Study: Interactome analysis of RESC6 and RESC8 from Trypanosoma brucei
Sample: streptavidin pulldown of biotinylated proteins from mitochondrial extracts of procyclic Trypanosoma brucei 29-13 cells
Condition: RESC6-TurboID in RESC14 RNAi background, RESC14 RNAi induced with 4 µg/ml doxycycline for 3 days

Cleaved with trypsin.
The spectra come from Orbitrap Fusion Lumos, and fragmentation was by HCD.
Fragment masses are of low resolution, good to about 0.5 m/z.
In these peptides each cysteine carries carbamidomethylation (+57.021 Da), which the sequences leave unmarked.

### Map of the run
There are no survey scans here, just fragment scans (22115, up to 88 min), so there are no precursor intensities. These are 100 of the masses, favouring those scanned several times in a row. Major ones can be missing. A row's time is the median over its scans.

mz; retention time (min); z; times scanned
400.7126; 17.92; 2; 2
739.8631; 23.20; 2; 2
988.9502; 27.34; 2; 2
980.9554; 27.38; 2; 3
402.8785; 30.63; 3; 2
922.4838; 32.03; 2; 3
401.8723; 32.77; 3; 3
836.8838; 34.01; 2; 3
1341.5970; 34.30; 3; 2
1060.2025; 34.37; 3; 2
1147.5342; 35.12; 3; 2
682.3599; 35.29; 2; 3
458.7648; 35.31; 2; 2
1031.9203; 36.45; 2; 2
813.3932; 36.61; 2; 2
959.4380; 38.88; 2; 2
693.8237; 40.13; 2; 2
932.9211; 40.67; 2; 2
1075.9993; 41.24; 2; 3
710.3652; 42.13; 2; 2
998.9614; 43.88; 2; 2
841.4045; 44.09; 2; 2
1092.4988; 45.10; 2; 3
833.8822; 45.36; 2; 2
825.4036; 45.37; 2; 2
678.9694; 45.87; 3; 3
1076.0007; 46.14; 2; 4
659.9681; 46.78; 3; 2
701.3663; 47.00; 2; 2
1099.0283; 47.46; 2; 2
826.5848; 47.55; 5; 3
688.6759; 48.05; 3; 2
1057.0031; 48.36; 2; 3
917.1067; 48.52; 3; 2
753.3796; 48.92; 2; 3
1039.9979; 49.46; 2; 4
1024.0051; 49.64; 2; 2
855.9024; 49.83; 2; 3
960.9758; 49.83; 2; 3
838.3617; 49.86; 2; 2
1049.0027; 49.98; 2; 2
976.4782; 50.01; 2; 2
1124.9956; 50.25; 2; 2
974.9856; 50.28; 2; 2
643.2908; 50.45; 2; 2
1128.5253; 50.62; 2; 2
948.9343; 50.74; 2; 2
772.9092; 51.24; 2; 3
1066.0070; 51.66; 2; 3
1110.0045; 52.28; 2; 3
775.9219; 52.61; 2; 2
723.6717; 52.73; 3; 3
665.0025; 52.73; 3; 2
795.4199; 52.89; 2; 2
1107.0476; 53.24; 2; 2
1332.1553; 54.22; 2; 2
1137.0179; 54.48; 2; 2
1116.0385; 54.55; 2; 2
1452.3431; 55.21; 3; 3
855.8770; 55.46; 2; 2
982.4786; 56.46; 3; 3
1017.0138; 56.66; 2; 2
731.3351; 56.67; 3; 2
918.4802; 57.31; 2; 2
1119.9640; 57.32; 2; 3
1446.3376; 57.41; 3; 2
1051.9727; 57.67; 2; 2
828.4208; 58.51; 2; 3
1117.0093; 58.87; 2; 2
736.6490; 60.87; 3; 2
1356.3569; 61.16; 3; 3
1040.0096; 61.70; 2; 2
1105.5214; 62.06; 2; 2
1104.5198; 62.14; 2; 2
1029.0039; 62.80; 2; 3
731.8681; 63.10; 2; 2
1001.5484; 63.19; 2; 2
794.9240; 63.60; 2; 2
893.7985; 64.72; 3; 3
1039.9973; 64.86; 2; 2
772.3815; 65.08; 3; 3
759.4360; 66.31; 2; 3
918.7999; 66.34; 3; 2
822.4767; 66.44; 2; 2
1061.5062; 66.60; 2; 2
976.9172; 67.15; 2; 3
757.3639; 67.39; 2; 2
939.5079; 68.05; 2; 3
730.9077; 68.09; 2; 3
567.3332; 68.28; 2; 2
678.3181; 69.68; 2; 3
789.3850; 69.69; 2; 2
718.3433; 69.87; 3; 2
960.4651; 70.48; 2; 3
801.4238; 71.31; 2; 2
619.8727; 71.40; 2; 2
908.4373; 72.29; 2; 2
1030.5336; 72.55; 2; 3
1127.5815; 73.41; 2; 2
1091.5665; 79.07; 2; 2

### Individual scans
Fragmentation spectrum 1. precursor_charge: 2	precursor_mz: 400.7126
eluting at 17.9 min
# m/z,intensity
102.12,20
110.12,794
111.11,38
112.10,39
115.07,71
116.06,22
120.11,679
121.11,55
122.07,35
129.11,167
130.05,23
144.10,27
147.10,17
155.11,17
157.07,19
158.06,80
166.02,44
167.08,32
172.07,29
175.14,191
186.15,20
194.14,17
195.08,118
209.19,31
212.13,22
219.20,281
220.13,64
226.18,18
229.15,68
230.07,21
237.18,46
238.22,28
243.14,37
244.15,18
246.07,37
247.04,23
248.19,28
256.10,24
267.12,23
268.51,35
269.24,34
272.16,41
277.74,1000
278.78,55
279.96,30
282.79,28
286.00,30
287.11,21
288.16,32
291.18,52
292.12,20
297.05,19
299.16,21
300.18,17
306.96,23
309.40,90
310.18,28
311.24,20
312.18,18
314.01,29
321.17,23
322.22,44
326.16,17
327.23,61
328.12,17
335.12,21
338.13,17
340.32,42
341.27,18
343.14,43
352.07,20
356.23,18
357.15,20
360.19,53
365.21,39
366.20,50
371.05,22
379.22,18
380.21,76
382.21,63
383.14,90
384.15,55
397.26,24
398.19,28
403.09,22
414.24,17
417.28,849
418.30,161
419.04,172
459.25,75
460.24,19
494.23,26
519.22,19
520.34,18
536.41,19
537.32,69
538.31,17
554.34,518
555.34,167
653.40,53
Rank 1: FVHGNAR (0.99)
Protein: NADH dehydrogenase [ubiquinone] flavoprotein 1, mitochondrial (Tb05.29K2.470, Q57VW8)
Annotation: 110.12 is imm(H) | 158.06 is y(1)-NH3 | 175.14 is y(1) | 219.20 is a(2) | 277.74 is y(5)++ | 360.19 is y(3) | 366.20 is b(3)-H2O | 417.28 is y(4) | 418.30 is y(4) isotope | 554.34 is y(5) | 555.34 is b(5) | 653.40 is y(6)

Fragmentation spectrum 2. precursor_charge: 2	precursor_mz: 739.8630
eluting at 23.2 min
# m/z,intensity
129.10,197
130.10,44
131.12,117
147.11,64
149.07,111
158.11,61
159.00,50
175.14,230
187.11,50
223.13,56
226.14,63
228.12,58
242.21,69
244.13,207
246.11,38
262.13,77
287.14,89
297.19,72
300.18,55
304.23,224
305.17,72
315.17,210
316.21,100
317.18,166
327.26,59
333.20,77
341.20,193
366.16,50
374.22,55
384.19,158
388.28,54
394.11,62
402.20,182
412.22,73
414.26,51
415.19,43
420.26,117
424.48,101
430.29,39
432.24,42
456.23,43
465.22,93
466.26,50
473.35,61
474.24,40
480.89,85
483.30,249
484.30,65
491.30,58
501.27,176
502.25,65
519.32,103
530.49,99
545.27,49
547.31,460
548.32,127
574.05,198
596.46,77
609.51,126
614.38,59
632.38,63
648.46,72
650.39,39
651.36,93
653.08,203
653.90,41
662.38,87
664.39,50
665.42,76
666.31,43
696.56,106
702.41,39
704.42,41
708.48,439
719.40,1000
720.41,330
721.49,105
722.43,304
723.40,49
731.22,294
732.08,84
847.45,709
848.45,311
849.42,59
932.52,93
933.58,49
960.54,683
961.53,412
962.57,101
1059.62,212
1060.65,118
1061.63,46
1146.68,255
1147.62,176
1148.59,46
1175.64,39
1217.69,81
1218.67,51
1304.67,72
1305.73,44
Rank 1: SSSASVLKGDGGEER (0.99)
Protein: Uncharacterized protein (Tb08.5H5.720, Q57UI2)
Annotation: 147.11 is a(2) | 175.14 is b(2) or y(1) | 244.13 is b(3)-H2O | 262.13 is b(3) | 287.14 is y(2)-NH3 | 304.23 is y(2) | 315.17 is b(4)-H2O | 333.20 is b(4) | 402.20 is b(5)-H2O | 420.26 is b(5) | 424.48 is y(8)++ | 473.35 is y(4)-NH3 | 480.89 is y(9)++ | 491.30 is a(6) | 501.27 is b(6)-H2O | 519.32 is b(6) | 530.49 is y(10)++ | 547.31 is y(5) | 548.32 is y(5) isotope | 574.05 is y(11)++ | 609.51 is y(12)++ | 614.38 is b(7)-H2O | 632.38 is b(7) | 653.08 is y(13)++ or b(14)++ | 662.38 is y(6) | 696.56 is y(14)++ | 702.41 is y(7)-NH3 | 719.40 is y(7) | 720.41 is y(7) isotope | 731.22 is precursor-H2O++ | 847.45 is y(8) | 848.45 is y(8) isotope | 932.52 is b(10) | 933.58 is b(10) isotope | 960.54 is y(9) | 961.53 is y(9) isotope | 1059.62 is y(10) | 1060.65 is y(10) isotope | 1146.68 is y(11) | 1147.62 is y(11) isotope | 1175.64 is b(13) | 1217.69 is y(12) | 1218.67 is y(12) isotope

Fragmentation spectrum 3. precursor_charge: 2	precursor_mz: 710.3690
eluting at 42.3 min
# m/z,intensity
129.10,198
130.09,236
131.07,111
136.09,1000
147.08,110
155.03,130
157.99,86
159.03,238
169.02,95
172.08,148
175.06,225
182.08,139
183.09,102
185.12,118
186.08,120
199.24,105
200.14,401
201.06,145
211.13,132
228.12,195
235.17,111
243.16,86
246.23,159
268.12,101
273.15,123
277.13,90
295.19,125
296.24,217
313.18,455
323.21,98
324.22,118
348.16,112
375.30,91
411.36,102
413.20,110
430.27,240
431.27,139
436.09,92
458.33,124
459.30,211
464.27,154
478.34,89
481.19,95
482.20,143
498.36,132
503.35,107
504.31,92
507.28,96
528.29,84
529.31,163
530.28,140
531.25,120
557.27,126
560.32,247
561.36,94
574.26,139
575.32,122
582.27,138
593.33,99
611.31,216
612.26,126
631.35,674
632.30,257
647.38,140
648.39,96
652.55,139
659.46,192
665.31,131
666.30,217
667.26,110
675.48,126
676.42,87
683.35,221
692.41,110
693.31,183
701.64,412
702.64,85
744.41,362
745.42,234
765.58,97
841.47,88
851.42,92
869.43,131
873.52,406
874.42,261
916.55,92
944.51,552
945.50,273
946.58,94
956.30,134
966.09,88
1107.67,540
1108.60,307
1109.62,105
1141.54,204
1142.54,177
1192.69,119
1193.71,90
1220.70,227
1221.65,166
Rank 1: QALYAELGGSPSAR (0.99)
Protein: Kinteoplast poly(A) polymerase complex 1 subunit (Tb11.01.7510, Q381K1)
Annotation: 136.09 is imm(Y) | 172.08 is a(2) | 175.06 is y(1) | 182.08 is b(2)-H2O | 200.14 is b(2) | 246.23 is y(2) | 295.19 is b(3)-H2O | 296.24 is b(3)-NH3 | 313.18 is b(3) | 430.27 is y(4) | 458.33 is b(4)-H2O | 459.30 is b(4)-NH3 | 529.31 is b(5)-H2O | 557.27 is y(6)-NH3 | 574.26 is y(6) | 631.35 is y(7) | 632.30 is y(7) isotope | 701.64 is precursor-H2O++ | 744.41 is y(8) | 873.52 is y(9) | 874.42 is y(9) isotope | 944.51 is y(10) | 945.50 is y(10) isotope | 1107.67 is y(11) | 1108.60 is y(11) isotope | 1220.70 is y(12) | 1221.65 is y(12) isotope

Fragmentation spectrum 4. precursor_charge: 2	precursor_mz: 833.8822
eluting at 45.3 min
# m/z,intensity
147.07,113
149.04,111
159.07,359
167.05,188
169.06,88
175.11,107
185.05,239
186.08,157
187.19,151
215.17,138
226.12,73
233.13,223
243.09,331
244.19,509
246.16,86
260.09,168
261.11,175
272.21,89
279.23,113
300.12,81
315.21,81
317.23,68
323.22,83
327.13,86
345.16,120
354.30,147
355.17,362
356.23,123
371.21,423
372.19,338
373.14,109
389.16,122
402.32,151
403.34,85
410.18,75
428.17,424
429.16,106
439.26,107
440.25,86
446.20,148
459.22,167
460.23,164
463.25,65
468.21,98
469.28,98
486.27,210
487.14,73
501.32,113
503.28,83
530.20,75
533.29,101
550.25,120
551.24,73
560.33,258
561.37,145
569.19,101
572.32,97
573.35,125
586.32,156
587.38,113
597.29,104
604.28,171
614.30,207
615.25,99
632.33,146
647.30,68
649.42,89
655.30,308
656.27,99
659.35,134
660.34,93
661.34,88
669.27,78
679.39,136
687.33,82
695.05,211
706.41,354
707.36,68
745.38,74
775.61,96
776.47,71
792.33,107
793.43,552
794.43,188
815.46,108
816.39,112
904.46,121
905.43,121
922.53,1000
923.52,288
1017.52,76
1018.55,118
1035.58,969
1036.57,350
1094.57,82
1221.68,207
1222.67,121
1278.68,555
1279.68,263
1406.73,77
Rank 1: EMQGWIESGYNQPK (0.99)
Protein: Complex 1 LYR protein domain-containing protein (Tb10.61.1790, Q388C0)
Annotation: 147.07 is y(1) | 159.07 is imm(W) | 226.12 is y(2)-H2O | 233.13 is a(2) | 243.09 is b(2)-H2O | 244.19 is y(2) | 261.11 is b(2) | 354.30 is y(3)-H2O | 371.21 is b(3)-H2O | 389.16 is b(3) | 428.17 is b(4)-H2O | 446.20 is b(4) | 468.21 is y(4)-H2O | 469.28 is y(4)-NH3 | 486.27 is y(4) | 487.14 is y(4) isotope | 604.28 is a(5) | 614.30 is b(5)-H2O | 632.33 is b(5) | 649.42 is y(5) | 706.41 is y(6) | 707.36 is y(6) isotope | 745.38 is b(6) | 793.43 is y(7) | 794.43 is y(7) isotope | 904.46 is y(8)-H2O | 922.53 is y(8) | 923.52 is y(8) isotope | 1017.52 is y(9)-H2O | 1018.55 is b(9) or y(9)-NH3 | 1035.58 is y(9) | 1036.57 is y(9) isotope | 1221.68 is y(10) | 1222.67 is y(10) isotope | 1278.68 is y(11) | 1279.68 is y(11) isotope | 1406.73 is y(12)

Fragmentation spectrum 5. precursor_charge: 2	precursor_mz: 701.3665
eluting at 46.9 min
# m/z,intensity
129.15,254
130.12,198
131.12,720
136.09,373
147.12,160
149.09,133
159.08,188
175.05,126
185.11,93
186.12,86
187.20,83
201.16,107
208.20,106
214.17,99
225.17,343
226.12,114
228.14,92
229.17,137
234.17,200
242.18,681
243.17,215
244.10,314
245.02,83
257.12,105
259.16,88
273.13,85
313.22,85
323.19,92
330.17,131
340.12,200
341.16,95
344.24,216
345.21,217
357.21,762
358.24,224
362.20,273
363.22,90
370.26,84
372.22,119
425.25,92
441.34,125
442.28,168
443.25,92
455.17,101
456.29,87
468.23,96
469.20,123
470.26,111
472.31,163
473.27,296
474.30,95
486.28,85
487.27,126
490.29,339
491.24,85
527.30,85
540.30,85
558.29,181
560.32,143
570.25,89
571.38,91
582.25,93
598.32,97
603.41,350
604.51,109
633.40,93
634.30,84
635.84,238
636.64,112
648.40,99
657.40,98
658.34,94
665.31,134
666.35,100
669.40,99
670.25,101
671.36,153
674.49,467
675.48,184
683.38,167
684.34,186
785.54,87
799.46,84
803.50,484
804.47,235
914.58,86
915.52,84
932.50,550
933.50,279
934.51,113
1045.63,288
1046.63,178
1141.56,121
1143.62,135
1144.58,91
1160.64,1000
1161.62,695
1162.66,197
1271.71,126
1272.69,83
Rank 1: LQDLEEALQQSK (0.99)
Annotation: 129.15 is y(1)-H2O | 147.12 is y(1) | 214.17 is a(2) | 225.17 is b(2)-NH3 | 234.17 is y(2) | 242.18 is b(2) | 340.12 is b(3)-NH3 | 344.24 is y(3)-H2O | 345.21 is y(3)-NH3 | 357.21 is b(3) | 358.24 is b(3) isotope | 362.20 is y(3) | 363.22 is y(3) isotope | 442.28 is a(4) | 470.26 is b(4) | 472.31 is y(4)-H2O | 473.27 is y(4)-NH3 | 474.30 is y(4)-NH3 isotope | 490.29 is y(4) | 491.24 is y(4) isotope | 571.38 is a(5) | 582.25 is b(5)-NH3 | 603.41 is y(5) | 604.51 is y(5) isotope | 657.40 is y(6)-NH3 | 674.49 is y(6) | 675.48 is y(6) isotope | 799.46 is b(7) | 803.50 is y(7) | 804.47 is y(7) isotope | 932.50 is y(8) | 933.50 is y(8) isotope | 1045.63 is y(9) | 1046.63 is y(9) isotope | 1143.62 is y(10)-NH3 | 1144.58 is y(10)-NH3 isotope | 1160.64 is y(10) | 1161.62 is y(10) isotope

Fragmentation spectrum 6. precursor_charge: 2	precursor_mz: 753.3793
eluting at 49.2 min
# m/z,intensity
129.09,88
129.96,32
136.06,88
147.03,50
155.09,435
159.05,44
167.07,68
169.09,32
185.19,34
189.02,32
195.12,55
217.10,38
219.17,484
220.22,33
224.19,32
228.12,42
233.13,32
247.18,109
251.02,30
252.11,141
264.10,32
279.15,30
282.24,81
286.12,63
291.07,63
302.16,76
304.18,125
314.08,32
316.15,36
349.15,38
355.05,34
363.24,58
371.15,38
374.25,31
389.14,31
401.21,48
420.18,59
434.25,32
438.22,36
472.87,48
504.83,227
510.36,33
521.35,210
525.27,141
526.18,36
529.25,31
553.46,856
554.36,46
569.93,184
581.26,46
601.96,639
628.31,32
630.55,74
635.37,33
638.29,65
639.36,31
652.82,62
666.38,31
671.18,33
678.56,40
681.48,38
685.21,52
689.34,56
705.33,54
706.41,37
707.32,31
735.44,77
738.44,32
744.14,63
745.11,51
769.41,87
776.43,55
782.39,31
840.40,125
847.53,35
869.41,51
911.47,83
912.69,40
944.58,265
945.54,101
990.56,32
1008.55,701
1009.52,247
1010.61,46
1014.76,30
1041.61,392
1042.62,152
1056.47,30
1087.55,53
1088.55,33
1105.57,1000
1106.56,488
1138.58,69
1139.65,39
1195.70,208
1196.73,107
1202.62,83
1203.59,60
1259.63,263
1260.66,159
Rank 1: FVGPPPAAMLSM[Oxidation]GSK (0.99)
Protein: 3-methylcrotonyl-CoA carboxylase, putative (Tb08.10K10.840, Q57YQ4)
Annotation: 129.09 is y(1)-H2O | 217.10 is y(2)-NH3 | 219.17 is a(2) | 247.18 is b(2) | 286.12 is b(3)-H2O | 304.18 is b(3) | 401.21 is b(4) | 420.18 is y(4)-H2O | 438.22 is y(4) | 504.83 is y(10)++ | 525.27 is y(5) | 526.18 is y(5) isotope | 553.46 is y(11)++ | 601.96 is y(12)++ | 638.29 is y(6) | 639.36 is y(6) isotope | 666.38 is b(7) | 769.41 is y(7) | 840.40 is y(8) | 911.47 is y(9) | 990.56 is y(10)-H2O | 1008.55 is y(10) | 1009.52 is y(10) isotope | 1087.55 is y(11)-H2O | 1105.57 is y(11) | 1106.56 is y(11) isotope | 1202.62 is y(12) | 1203.59 is y(12) isotope | 1259.63 is y(13) | 1260.66 is y(13) isotope

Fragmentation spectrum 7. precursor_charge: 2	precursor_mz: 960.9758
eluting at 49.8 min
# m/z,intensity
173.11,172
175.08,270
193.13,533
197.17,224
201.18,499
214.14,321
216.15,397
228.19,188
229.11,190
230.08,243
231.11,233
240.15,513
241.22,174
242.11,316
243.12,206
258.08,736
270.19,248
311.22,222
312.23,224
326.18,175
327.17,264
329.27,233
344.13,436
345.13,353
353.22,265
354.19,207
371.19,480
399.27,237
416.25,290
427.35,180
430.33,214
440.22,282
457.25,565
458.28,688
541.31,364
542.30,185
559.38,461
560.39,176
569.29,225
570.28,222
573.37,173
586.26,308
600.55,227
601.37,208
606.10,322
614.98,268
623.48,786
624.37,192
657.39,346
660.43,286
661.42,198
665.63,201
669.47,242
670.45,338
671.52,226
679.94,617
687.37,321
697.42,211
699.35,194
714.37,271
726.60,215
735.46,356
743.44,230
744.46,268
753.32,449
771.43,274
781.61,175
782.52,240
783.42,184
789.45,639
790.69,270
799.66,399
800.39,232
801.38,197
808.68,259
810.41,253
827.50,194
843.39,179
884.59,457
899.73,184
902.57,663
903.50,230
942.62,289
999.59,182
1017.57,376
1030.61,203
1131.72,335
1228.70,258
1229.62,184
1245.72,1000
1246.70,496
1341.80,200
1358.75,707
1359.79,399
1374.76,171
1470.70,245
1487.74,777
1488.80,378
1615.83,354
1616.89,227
Rank 1: SKELTTEIDNNIEQISS (0.99)
Protein: Keratin, type I cytoskeletal 10 (KRT10, P13645, Homo sapiens) (or a close relative), a common contaminant
Annotation: 175.08 is y(2)-H2O | 193.13 is y(2) | 216.15 is b(2) | 327.17 is b(3)-H2O | 416.25 is y(4)-H2O | 430.33 is a(4) | 440.22 is b(4)-H2O | 458.28 is b(4) | 541.31 is b(5)-H2O | 559.38 is b(5) | 560.39 is b(5) isotope | 623.48 is b(11)++ | 660.43 is b(6) | 679.94 is b(12)++ | 744.46 is b(13)++ | 771.43 is b(7)-H2O | 789.45 is b(7) | 902.57 is b(8) | 903.50 is b(8) isotope | 999.59 is b(9)-H2O | 1017.57 is b(9) | 1131.72 is b(10) | 1228.70 is b(11)-NH3 | 1229.62 is b(11)-NH3 isotope | 1245.72 is b(11) | 1246.70 is b(11) isotope | 1341.80 is b(12)-NH3 | 1358.75 is b(12) | 1359.79 is b(12) isotope | 1470.70 is b(13)-NH3 | 1487.74 is b(13) | 1488.80 is b(13) isotope | 1615.83 is b(14) | 1616.89 is b(14) isotope

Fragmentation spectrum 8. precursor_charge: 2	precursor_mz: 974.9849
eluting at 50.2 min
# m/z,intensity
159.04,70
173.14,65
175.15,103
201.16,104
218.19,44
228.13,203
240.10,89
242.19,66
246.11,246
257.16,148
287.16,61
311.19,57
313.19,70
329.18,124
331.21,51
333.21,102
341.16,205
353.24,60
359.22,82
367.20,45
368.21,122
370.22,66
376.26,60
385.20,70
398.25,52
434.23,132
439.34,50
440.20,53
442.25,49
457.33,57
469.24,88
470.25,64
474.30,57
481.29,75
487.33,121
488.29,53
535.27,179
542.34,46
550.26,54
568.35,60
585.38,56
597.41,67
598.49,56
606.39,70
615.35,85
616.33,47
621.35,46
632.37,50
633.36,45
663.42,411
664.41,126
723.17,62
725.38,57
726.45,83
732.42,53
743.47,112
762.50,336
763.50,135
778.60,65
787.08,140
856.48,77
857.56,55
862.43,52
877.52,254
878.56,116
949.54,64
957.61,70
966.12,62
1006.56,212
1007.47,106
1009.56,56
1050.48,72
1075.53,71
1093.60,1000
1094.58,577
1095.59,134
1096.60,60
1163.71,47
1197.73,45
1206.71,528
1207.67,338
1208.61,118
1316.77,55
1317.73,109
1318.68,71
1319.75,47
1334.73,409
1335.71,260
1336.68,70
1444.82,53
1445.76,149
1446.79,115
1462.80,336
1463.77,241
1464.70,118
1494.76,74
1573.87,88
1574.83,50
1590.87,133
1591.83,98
Rank 1: SASLQQQISEDVGATTSAR (0.98)
Annotation: 159.04 is b(2) | 175.15 is y(1) | 218.19 is a(3) | 228.13 is b(3)-H2O | 246.11 is b(3) or y(2) | 331.21 is a(4) | 333.21 is y(3) | 341.16 is b(4)-H2O | 359.22 is b(4) | 434.23 is y(4) | 439.34 is y(9)++ | 469.24 is b(5)-H2O | 487.33 is b(5) | 488.29 is b(5) isotope | 535.27 is y(5) | 597.41 is b(6)-H2O | 606.39 is y(6) | 615.35 is b(6) | 663.42 is y(7) | 664.41 is y(7) isotope | 725.38 is b(7)-H2O | 726.45 is b(7)-NH3 | 743.47 is b(7) | 762.50 is y(8) | 763.50 is y(8) isotope | 787.08 is y(15)-H2O++ | 856.48 is b(8) | 877.52 is y(9) | 878.56 is y(9) isotope | 966.12 is precursor-H2O++ | 1006.56 is y(10) | 1007.47 is y(10) isotope | 1075.53 is y(11)-H2O | 1093.60 is y(11) | 1094.58 is y(11) isotope | 1206.71 is y(12) | 1207.67 is y(12) isotope | 1316.77 is y(13)-H2O | 1317.73 is y(13)-NH3 | 1318.68 is y(13)-NH3 isotope | 1334.73 is y(13) | 1335.71 is y(13) isotope | 1444.82 is y(14)-H2O | 1445.76 is y(14)-NH3 | 1446.79 is y(14)-NH3 isotope | 1462.80 is y(14) | 1463.77 is y(14) isotope | 1573.87 is y(15)-NH3 | 1574.83 is y(15)-NH3 isotope | 1590.87 is y(15) | 1591.83 is y(15) isotope

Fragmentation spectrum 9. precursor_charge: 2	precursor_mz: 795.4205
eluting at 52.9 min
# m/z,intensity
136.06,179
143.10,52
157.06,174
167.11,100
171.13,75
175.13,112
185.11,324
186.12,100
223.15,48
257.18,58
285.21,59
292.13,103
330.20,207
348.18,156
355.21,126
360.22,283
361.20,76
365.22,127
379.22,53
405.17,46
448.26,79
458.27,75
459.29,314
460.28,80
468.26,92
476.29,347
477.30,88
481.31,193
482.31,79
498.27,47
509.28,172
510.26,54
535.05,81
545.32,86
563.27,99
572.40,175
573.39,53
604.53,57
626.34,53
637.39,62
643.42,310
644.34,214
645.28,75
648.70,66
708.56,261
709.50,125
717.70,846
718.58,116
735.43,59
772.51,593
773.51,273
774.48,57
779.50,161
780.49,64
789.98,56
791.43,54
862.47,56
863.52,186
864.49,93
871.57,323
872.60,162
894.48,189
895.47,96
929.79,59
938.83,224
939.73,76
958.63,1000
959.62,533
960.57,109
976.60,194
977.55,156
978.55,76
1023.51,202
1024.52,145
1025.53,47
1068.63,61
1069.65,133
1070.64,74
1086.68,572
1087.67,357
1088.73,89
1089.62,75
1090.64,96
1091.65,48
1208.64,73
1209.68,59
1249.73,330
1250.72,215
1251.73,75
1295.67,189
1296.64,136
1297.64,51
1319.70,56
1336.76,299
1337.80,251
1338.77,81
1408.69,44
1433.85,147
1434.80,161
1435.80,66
Rank 1: GVPSYQSVEAIVGQR (0.99)
Protein: SET domain-containing protein (Tb04.1D20.170, Q57Y34)
Annotation: 136.06 is imm(Y) | 175.13 is y(1) | 285.21 is y(2)-H2O | 360.22 is y(3) | 361.20 is y(3) isotope | 459.29 is y(4) | 460.28 is y(4) isotope | 476.29 is a(5) | 535.05 is y(10)-H2O++ | 572.40 is y(5) | 573.39 is y(5) isotope | 626.34 is y(6)-NH3 | 643.42 is y(6) | 717.70 is y(13)++ | 772.51 is y(7) | 773.51 is y(7) isotope | 871.57 is y(8) | 872.60 is y(8) isotope | 958.63 is y(9) | 959.62 is y(9) isotope | 1068.63 is y(10)-H2O | 1069.65 is y(10)-NH3 | 1070.64 is y(10)-NH3 isotope | 1086.68 is y(10) | 1087.67 is y(10) isotope | 1249.73 is y(11) | 1250.72 is y(11) isotope | 1319.70 is y(12)-NH3 | 1336.76 is y(12) | 1337.80 is y(12) isotope | 1433.85 is y(13) | 1434.80 is y(13) isotope

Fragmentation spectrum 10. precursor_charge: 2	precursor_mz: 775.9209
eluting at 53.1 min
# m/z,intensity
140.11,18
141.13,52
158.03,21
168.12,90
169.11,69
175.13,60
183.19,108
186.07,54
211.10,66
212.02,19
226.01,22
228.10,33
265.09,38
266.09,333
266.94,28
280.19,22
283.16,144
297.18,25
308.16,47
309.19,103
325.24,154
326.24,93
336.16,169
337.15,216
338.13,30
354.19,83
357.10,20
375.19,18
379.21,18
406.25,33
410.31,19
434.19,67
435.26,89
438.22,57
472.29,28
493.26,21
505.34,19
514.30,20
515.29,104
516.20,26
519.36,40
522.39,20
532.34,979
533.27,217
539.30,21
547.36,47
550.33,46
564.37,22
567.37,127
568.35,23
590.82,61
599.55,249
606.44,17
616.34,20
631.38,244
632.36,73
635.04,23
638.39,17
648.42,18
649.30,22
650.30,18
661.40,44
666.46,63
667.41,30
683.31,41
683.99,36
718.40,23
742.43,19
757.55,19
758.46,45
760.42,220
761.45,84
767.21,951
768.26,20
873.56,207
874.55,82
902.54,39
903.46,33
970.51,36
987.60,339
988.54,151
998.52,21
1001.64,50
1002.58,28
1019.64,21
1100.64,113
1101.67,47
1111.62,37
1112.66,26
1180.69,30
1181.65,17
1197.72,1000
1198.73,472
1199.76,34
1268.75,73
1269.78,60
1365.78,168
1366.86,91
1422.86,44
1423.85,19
Rank 1: QGPAPLNLEVPPYR (0.99)
Protein: Reiske iron-sulfur protein, mitochondrial (Tb09.211.4700, Q38D40)
Annotation: 168.12 is b(2)-H2O | 175.13 is y(1) | 186.07 is b(2) | 265.09 is b(3)-H2O | 266.09 is b(3)-NH3 | 283.16 is b(3) | 336.16 is b(4)-H2O | 337.15 is b(4)-NH3 | 354.19 is b(4) | 434.19 is b(5)-NH3 | 435.26 is y(3) | 514.30 is y(4)-H2O | 515.29 is y(4)-NH3 | 516.20 is y(4)-NH3 isotope | 532.34 is y(4) | 533.27 is y(4) isotope | 547.36 is b(6)-NH3 | 564.37 is b(6) | 599.55 is y(10)++ | 631.38 is y(5) | 632.36 is y(5) isotope | 635.04 is y(11)++ | 661.40 is b(7)-NH3 | 742.43 is y(6)-H2O | 760.42 is y(6) | 761.45 is y(6) isotope | 767.21 is precursor-H2O++ | 873.56 is y(7) | 874.55 is y(7) isotope | 902.54 is b(9)-H2O | 970.51 is y(8)-NH3 | 987.60 is y(8) | 988.54 is y(8) isotope | 1001.64 is b(10)-H2O | 1019.64 is b(10) | 1100.64 is y(9) | 1101.67 is y(9) isotope | 1180.69 is y(10)-NH3 | 1181.65 is y(10)-NH3 isotope | 1197.72 is y(10) | 1198.73 is y(10) isotope | 1268.75 is y(11) | 1269.78 is y(11) isotope | 1365.78 is y(12) | 1366.86 is y(12) isotope | 1422.86 is y(13) | 1423.85 is y(13) isotope

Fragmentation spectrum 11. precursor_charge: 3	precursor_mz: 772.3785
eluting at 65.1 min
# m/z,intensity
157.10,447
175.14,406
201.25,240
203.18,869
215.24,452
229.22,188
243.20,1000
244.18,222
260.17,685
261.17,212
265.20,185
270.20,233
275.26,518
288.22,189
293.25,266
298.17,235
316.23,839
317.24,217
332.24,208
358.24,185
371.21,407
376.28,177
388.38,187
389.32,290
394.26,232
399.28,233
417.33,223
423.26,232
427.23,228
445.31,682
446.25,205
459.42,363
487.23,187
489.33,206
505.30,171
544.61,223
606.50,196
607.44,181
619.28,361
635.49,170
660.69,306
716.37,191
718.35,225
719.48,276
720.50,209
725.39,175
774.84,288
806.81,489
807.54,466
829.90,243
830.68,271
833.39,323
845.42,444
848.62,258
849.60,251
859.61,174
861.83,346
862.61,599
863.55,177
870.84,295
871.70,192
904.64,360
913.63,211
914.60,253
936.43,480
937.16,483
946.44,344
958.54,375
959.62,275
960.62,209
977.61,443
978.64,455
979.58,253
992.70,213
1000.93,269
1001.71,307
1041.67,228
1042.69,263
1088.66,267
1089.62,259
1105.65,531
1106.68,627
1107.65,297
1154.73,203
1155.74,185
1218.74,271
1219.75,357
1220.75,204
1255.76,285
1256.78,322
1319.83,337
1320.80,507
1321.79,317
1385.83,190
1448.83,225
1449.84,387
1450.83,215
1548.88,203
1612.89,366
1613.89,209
Rank 1: SDLEMQYETLQEELM[Oxidation]ALKK (0.99)
Protein: Keratin, type I cytoskeletal 9 (KRT9, P35527, Homo sapiens) (or a close relative), a common contaminant
Annotation: 175.14 is a(2) | 203.18 is b(2) | 275.26 is y(2) | 288.22 is a(3) | 298.17 is b(3)-H2O | 316.23 is b(3) | 388.38 is y(3) | 427.23 is b(4)-H2O | 445.31 is b(4) | 446.25 is b(4) isotope | 459.42 is y(4) | 489.33 is y(8)++ | 606.50 is y(5) | 660.69 is y(11)++ | 719.48 is y(6) | 806.81 is y(13)++ | 848.62 is y(7) | 870.84 is y(14)++ | 936.43 is y(15)++ | 977.61 is y(8) | 1088.66 is y(9)-NH3 | 1105.65 is y(9) | 1218.74 is y(10) | 1319.83 is y(11) | 1448.83 is y(12)

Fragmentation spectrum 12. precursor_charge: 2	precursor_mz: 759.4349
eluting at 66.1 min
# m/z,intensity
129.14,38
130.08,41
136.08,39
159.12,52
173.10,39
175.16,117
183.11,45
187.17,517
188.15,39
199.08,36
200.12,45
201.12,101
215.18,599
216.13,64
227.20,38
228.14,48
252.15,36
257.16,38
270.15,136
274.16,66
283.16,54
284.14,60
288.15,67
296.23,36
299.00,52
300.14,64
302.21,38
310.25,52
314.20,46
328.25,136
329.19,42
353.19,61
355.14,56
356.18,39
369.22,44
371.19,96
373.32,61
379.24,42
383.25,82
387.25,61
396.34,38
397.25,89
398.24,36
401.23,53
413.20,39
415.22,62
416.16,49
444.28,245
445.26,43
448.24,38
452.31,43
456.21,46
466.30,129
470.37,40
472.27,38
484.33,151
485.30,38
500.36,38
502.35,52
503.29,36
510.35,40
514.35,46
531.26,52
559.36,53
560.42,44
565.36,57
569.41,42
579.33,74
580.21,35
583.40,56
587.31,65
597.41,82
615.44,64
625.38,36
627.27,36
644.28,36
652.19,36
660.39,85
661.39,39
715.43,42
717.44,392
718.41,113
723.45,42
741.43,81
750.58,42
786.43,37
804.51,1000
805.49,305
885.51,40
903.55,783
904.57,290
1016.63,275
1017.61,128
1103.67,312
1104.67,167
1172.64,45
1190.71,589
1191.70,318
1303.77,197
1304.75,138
Rank 1: TLLSSLVSGTDAVVR (0.99)
Protein: Uncharacterized protein (Tb11.47.0024, Q387C7)
Annotation: 175.16 is y(1) | 187.17 is a(2) | 215.18 is b(2) | 257.16 is y(2)-NH3 | 274.16 is y(2) | 310.25 is b(3)-H2O | 328.25 is b(3) | 373.32 is y(3) | 387.25 is a(4) | 397.25 is b(4)-H2O | 415.22 is b(4) | 444.28 is y(4) | 445.26 is y(4) isotope | 452.31 is y(9)++ | 484.33 is b(5)-H2O | 485.30 is b(5)-H2O isotope | 502.35 is b(5) | 559.36 is y(5) | 597.41 is b(6)-H2O | 615.44 is b(6) | 660.39 is y(6) | 661.39 is y(6) isotope | 717.44 is y(7) | 718.41 is y(7) isotope | 786.43 is y(8)-H2O | 804.51 is y(8) | 805.49 is y(8) isotope | 885.51 is y(9)-H2O | 903.55 is y(9) | 904.57 is y(9) isotope | 1016.63 is y(10) | 1017.61 is y(10) isotope | 1103.67 is y(11) | 1104.67 is y(11) isotope | 1172.64 is y(12)-H2O | 1190.71 is y(12) | 1191.70 is y(12) isotope | 1303.77 is y(13) | 1304.75 is y(13) isotope

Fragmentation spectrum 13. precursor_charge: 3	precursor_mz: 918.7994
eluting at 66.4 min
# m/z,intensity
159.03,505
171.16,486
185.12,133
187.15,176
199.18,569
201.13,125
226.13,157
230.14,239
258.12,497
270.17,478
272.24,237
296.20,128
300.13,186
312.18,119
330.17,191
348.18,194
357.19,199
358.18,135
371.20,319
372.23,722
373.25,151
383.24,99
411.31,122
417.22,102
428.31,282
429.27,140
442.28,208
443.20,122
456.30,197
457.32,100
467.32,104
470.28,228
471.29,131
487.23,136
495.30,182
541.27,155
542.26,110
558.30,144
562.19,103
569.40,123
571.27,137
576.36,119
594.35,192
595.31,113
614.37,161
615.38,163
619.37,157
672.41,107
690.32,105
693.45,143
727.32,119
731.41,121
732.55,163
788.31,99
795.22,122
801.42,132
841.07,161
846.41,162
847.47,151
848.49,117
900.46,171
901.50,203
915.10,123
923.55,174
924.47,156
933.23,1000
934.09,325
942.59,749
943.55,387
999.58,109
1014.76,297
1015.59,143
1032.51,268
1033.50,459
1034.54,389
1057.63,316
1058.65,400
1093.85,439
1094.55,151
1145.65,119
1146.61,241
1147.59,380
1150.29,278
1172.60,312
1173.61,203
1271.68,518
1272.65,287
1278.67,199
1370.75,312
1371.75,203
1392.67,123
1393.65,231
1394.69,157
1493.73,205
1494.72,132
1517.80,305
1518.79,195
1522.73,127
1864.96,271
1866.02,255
Rank 1: VVAWLASYPSYFVVDDPTEKDPQK (0.99)
Protein: Uncharacterized protein (Tb06.28P18.1040, Q585M2)
Annotation: 159.03 is imm(W) | 171.16 is a(2) | 199.18 is b(2) | 270.17 is b(3) | 372.23 is y(3) | 373.25 is y(3) isotope | 428.31 is a(4) | 456.30 is b(4) | 470.28 is y(4)-NH3 | 487.23 is y(4) | 569.40 is b(5) | 615.38 is y(5) | 727.32 is b(7) or y(6)-NH3 | 841.07 is y(14)++ | 933.23 is y(16)++ | 942.59 is y(8) | 943.55 is y(8) isotope | 1014.76 is y(17)++ | 1057.63 is y(9) | 1093.85 is y(19)++ | 1150.29 is y(20)++ | 1172.60 is y(10) | 1173.61 is y(10) isotope | 1271.68 is y(11) | 1272.65 is y(11) isotope | 1278.67 is y(22)++ | 1370.75 is y(12) | 1371.75 is y(12) isotope | 1517.80 is y(13) | 1518.79 is y(13) isotope | 1864.96 is y(16) | 1866.02 is y(16) isotope

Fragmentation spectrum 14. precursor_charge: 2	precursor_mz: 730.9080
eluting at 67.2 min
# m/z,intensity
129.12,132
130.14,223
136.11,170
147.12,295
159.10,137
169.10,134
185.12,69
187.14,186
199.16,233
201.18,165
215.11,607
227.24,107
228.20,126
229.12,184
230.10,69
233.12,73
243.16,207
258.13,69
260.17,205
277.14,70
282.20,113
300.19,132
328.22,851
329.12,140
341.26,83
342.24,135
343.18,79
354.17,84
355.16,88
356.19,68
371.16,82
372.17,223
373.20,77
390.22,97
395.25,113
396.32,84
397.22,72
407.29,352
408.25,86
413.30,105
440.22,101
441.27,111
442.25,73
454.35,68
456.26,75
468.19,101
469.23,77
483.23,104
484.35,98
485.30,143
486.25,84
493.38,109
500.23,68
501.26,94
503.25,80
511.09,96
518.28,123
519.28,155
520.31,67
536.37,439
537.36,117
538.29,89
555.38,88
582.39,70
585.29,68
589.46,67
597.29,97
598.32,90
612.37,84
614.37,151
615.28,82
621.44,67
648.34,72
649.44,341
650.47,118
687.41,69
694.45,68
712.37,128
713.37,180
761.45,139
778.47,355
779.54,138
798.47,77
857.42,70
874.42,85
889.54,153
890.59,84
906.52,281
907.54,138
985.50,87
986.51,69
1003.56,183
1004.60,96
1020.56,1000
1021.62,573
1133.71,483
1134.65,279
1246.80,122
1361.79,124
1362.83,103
Rank 1: VDLLNQEIEFLK (0.99)
Protein: Keratin, type II cytoskeletal 2 epidermal (KRT2, P35908, Homo sapiens) (or a close relative), a common contaminant
Annotation: 129.12 is y(1)-H2O | 130.14 is y(1)-NH3 | 147.12 is y(1) | 187.14 is a(2) | 215.11 is b(2) | 243.16 is y(2)-NH3 | 260.17 is y(2) | 300.19 is a(3) | 328.22 is b(3) | 390.22 is y(3)-NH3 or y(6)++ | 407.29 is y(3) | 408.25 is y(3) isotope | 413.30 is a(4) | 441.27 is b(4) | 518.28 is y(4)-H2O | 519.28 is y(4)-NH3 | 520.31 is y(4)-NH3 isotope | 536.37 is y(4) | 555.38 is b(5) | 649.44 is y(5) | 650.47 is y(5) isotope | 761.45 is y(6)-NH3 | 778.47 is y(6) | 779.54 is y(6) isotope | 889.54 is y(7)-NH3 | 890.59 is y(7)-NH3 isotope | 906.52 is y(7) | 1003.56 is y(8)-NH3 | 1004.60 is y(8)-NH3 isotope | 1020.56 is y(8) | 1021.62 is y(8) isotope | 1133.71 is y(9) | 1134.65 is y(9) isotope | 1246.80 is y(10) | 1361.79 is y(11) | 1362.83 is y(11) isotope

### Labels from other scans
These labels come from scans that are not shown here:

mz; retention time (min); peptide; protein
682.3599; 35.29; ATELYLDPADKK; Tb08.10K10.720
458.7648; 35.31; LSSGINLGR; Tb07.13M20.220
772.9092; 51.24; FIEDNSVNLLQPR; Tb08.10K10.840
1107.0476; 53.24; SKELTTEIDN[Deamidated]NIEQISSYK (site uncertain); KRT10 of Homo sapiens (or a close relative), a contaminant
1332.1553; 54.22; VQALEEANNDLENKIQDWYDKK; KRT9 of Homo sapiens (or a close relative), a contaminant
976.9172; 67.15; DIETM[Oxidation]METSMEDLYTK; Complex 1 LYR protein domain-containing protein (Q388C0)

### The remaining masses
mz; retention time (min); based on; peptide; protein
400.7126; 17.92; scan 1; FVHGNAR; Tb05.29K2.470
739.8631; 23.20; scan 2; SSSASVLKGDGGEER; Tb08.5H5.720
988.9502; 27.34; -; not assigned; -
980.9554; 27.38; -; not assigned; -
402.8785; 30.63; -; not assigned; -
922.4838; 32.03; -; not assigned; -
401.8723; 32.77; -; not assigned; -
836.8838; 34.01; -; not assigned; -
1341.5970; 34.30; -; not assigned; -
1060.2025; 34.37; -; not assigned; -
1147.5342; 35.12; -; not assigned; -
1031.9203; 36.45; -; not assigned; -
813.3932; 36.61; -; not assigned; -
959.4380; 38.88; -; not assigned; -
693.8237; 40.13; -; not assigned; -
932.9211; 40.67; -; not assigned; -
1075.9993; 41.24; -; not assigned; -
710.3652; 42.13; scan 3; QALYAELGGSPSAR; Kinteoplast poly(A) polymerase complex 1 subunit (Q381K1)
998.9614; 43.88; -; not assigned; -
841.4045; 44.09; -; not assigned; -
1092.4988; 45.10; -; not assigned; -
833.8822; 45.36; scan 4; EMQGWIESGYNQPK; Complex 1 LYR protein domain-containing protein (Q388C0)
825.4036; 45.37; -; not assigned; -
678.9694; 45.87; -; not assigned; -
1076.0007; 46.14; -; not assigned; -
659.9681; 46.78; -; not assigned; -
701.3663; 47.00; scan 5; LQDLEEALQQSK; -
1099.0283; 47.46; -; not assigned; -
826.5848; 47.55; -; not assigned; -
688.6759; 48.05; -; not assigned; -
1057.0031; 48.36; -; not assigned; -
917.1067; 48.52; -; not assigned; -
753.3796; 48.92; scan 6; FVGPPPAAMLSM[Oxidation]GSK; Tb08.10K10.840
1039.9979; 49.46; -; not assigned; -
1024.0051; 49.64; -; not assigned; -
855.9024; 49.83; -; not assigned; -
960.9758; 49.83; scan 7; SKELTTEIDNNIEQISS; KRT10 of Homo sapiens (or a close relative), a contaminant
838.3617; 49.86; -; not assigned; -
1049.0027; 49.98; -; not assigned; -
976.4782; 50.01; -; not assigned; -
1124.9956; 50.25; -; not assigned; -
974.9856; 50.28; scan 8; SASLQQQISEDVGATTSAR; -
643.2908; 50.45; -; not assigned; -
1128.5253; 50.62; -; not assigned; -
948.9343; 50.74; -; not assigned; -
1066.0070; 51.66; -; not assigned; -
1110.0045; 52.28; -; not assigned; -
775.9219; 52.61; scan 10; QGPAPLNLEVPPYR; Reiske iron-sulfur protein, mitochondrial (Q38D40)
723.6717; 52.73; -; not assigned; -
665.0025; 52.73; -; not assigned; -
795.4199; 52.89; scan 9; GVPSYQSVEAIVGQR; Tb04.1D20.170
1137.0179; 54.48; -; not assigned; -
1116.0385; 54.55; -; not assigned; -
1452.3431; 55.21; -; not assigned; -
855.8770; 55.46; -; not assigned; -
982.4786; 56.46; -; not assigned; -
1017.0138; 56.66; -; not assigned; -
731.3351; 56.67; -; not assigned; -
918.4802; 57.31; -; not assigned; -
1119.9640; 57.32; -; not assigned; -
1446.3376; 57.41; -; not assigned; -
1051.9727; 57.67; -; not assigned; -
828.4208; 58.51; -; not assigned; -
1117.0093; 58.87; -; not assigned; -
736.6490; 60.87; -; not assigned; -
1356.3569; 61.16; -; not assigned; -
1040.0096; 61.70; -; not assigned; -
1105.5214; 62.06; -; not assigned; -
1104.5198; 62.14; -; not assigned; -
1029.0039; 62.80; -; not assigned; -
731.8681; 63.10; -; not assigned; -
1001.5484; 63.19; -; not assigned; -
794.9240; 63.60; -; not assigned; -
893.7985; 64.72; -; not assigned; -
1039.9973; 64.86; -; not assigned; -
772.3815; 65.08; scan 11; SDLEMQYETLQEELM[Oxidation]ALKK; KRT9 of Homo sapiens (or a close relative), a contaminant
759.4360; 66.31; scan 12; TLLSSLVSGTDAVVR; Uncharacterized protein (Q387C7)
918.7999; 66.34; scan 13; VVAWLASYPSYFVVDDPTEKDPQK; Uncharacterized protein (Q585M2)
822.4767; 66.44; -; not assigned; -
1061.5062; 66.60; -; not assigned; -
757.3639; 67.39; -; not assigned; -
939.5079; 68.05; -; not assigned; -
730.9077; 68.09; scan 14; VDLLNQEIEFLK; KRT2 of Homo sapiens (or a close relative), a contaminant
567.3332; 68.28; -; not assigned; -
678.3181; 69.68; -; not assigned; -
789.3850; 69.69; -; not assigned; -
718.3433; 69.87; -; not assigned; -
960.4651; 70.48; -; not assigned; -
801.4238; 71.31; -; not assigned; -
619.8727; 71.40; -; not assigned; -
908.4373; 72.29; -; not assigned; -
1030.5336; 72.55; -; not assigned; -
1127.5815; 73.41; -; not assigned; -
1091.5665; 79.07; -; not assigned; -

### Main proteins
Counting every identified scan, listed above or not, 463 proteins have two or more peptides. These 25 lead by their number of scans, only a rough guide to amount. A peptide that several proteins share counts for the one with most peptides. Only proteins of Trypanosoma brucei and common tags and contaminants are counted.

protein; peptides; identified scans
Streptavidin (P22629, Streptomyces avidinii), a common contaminant; 56; 669
Acetyl-CoA carboxylase, putative (Tb08.10K10.720, Q57YR7); 137; 247
Keratin, type II cytoskeletal 1 (KRT1, P04264, Homo sapiens), a common contaminant; 80; 225
Keratin, type I cytoskeletal 10 (KRT10, P13645, Homo sapiens), a common contaminant; 74; 186
Keratin, type II cytoskeletal 2 epidermal (KRT2, P35908, Homo sapiens), a common contaminant; 61; 109
Keratin, type I cytoskeletal 9 (KRT9, P35527, Homo sapiens), a common contaminant; 43; 107
Uncharacterized protein (Tb08.5H5.480, Q57UJ2); 69; 88
Uncharacterized protein (30M24.380, Q586P5); 59; 79
Uncharacterized protein (Tb10.26.0630, Q389K6); 57; 77
3-methylcrotonyl-CoA carboxylase, putative (Tb08.10K10.840, Q57YQ4); 35; 72
Uncharacterized protein (Tb11.39.0010, Q386X1); 42; 57
RNA-editing substrate-binding complex 6 protein domain-containing protein (Tb05.26K5.120, Q57ZX7); 36; 56
Tubulin alpha chain (TB927.1.2340, Q4GYY5); 31; 56
Reiske iron-sulfur protein, mitochondrial (Tb09.211.4700, Q38D40); 23; 54
Trypsin (P00761, Sus scrofa), a common contaminant; 21; 53
Uncharacterized protein (Tb10.389.1160, Q388Z1); 39; 50
Tubulin beta chain (TB927.1.2330, Q4GYY6); 21; 49
Complex 1 LYR protein domain-containing protein (Tb10.61.1790, Q388C0); 33; 44
Enoyl-CoA hydratase/isomerase domain-containing protein (Tb11.01.1910, Q383R4); 35; 42
Keratin, type II cytoskeletal 5 (KRT5, P13647, Homo sapiens), a common contaminant; 27; 40
Kinteoplast poly(A) polymerase complex 1 subunit (Tb11.01.7510, Q381K1); 33; 39
Hornerin (HRNR, Q86YZ3, Homo sapiens), a common contaminant; 24; 39
Keratin, type I cytoskeletal 14 (KRT14, P02533, Homo sapiens), a common contaminant; 22; 37
Keratin, type II cytoskeletal 6A (KRT6A, P02538, Homo sapiens), a common contaminant; 32; 36
Uncharacterized protein (Tb11.47.0024, Q387C7); 27; 36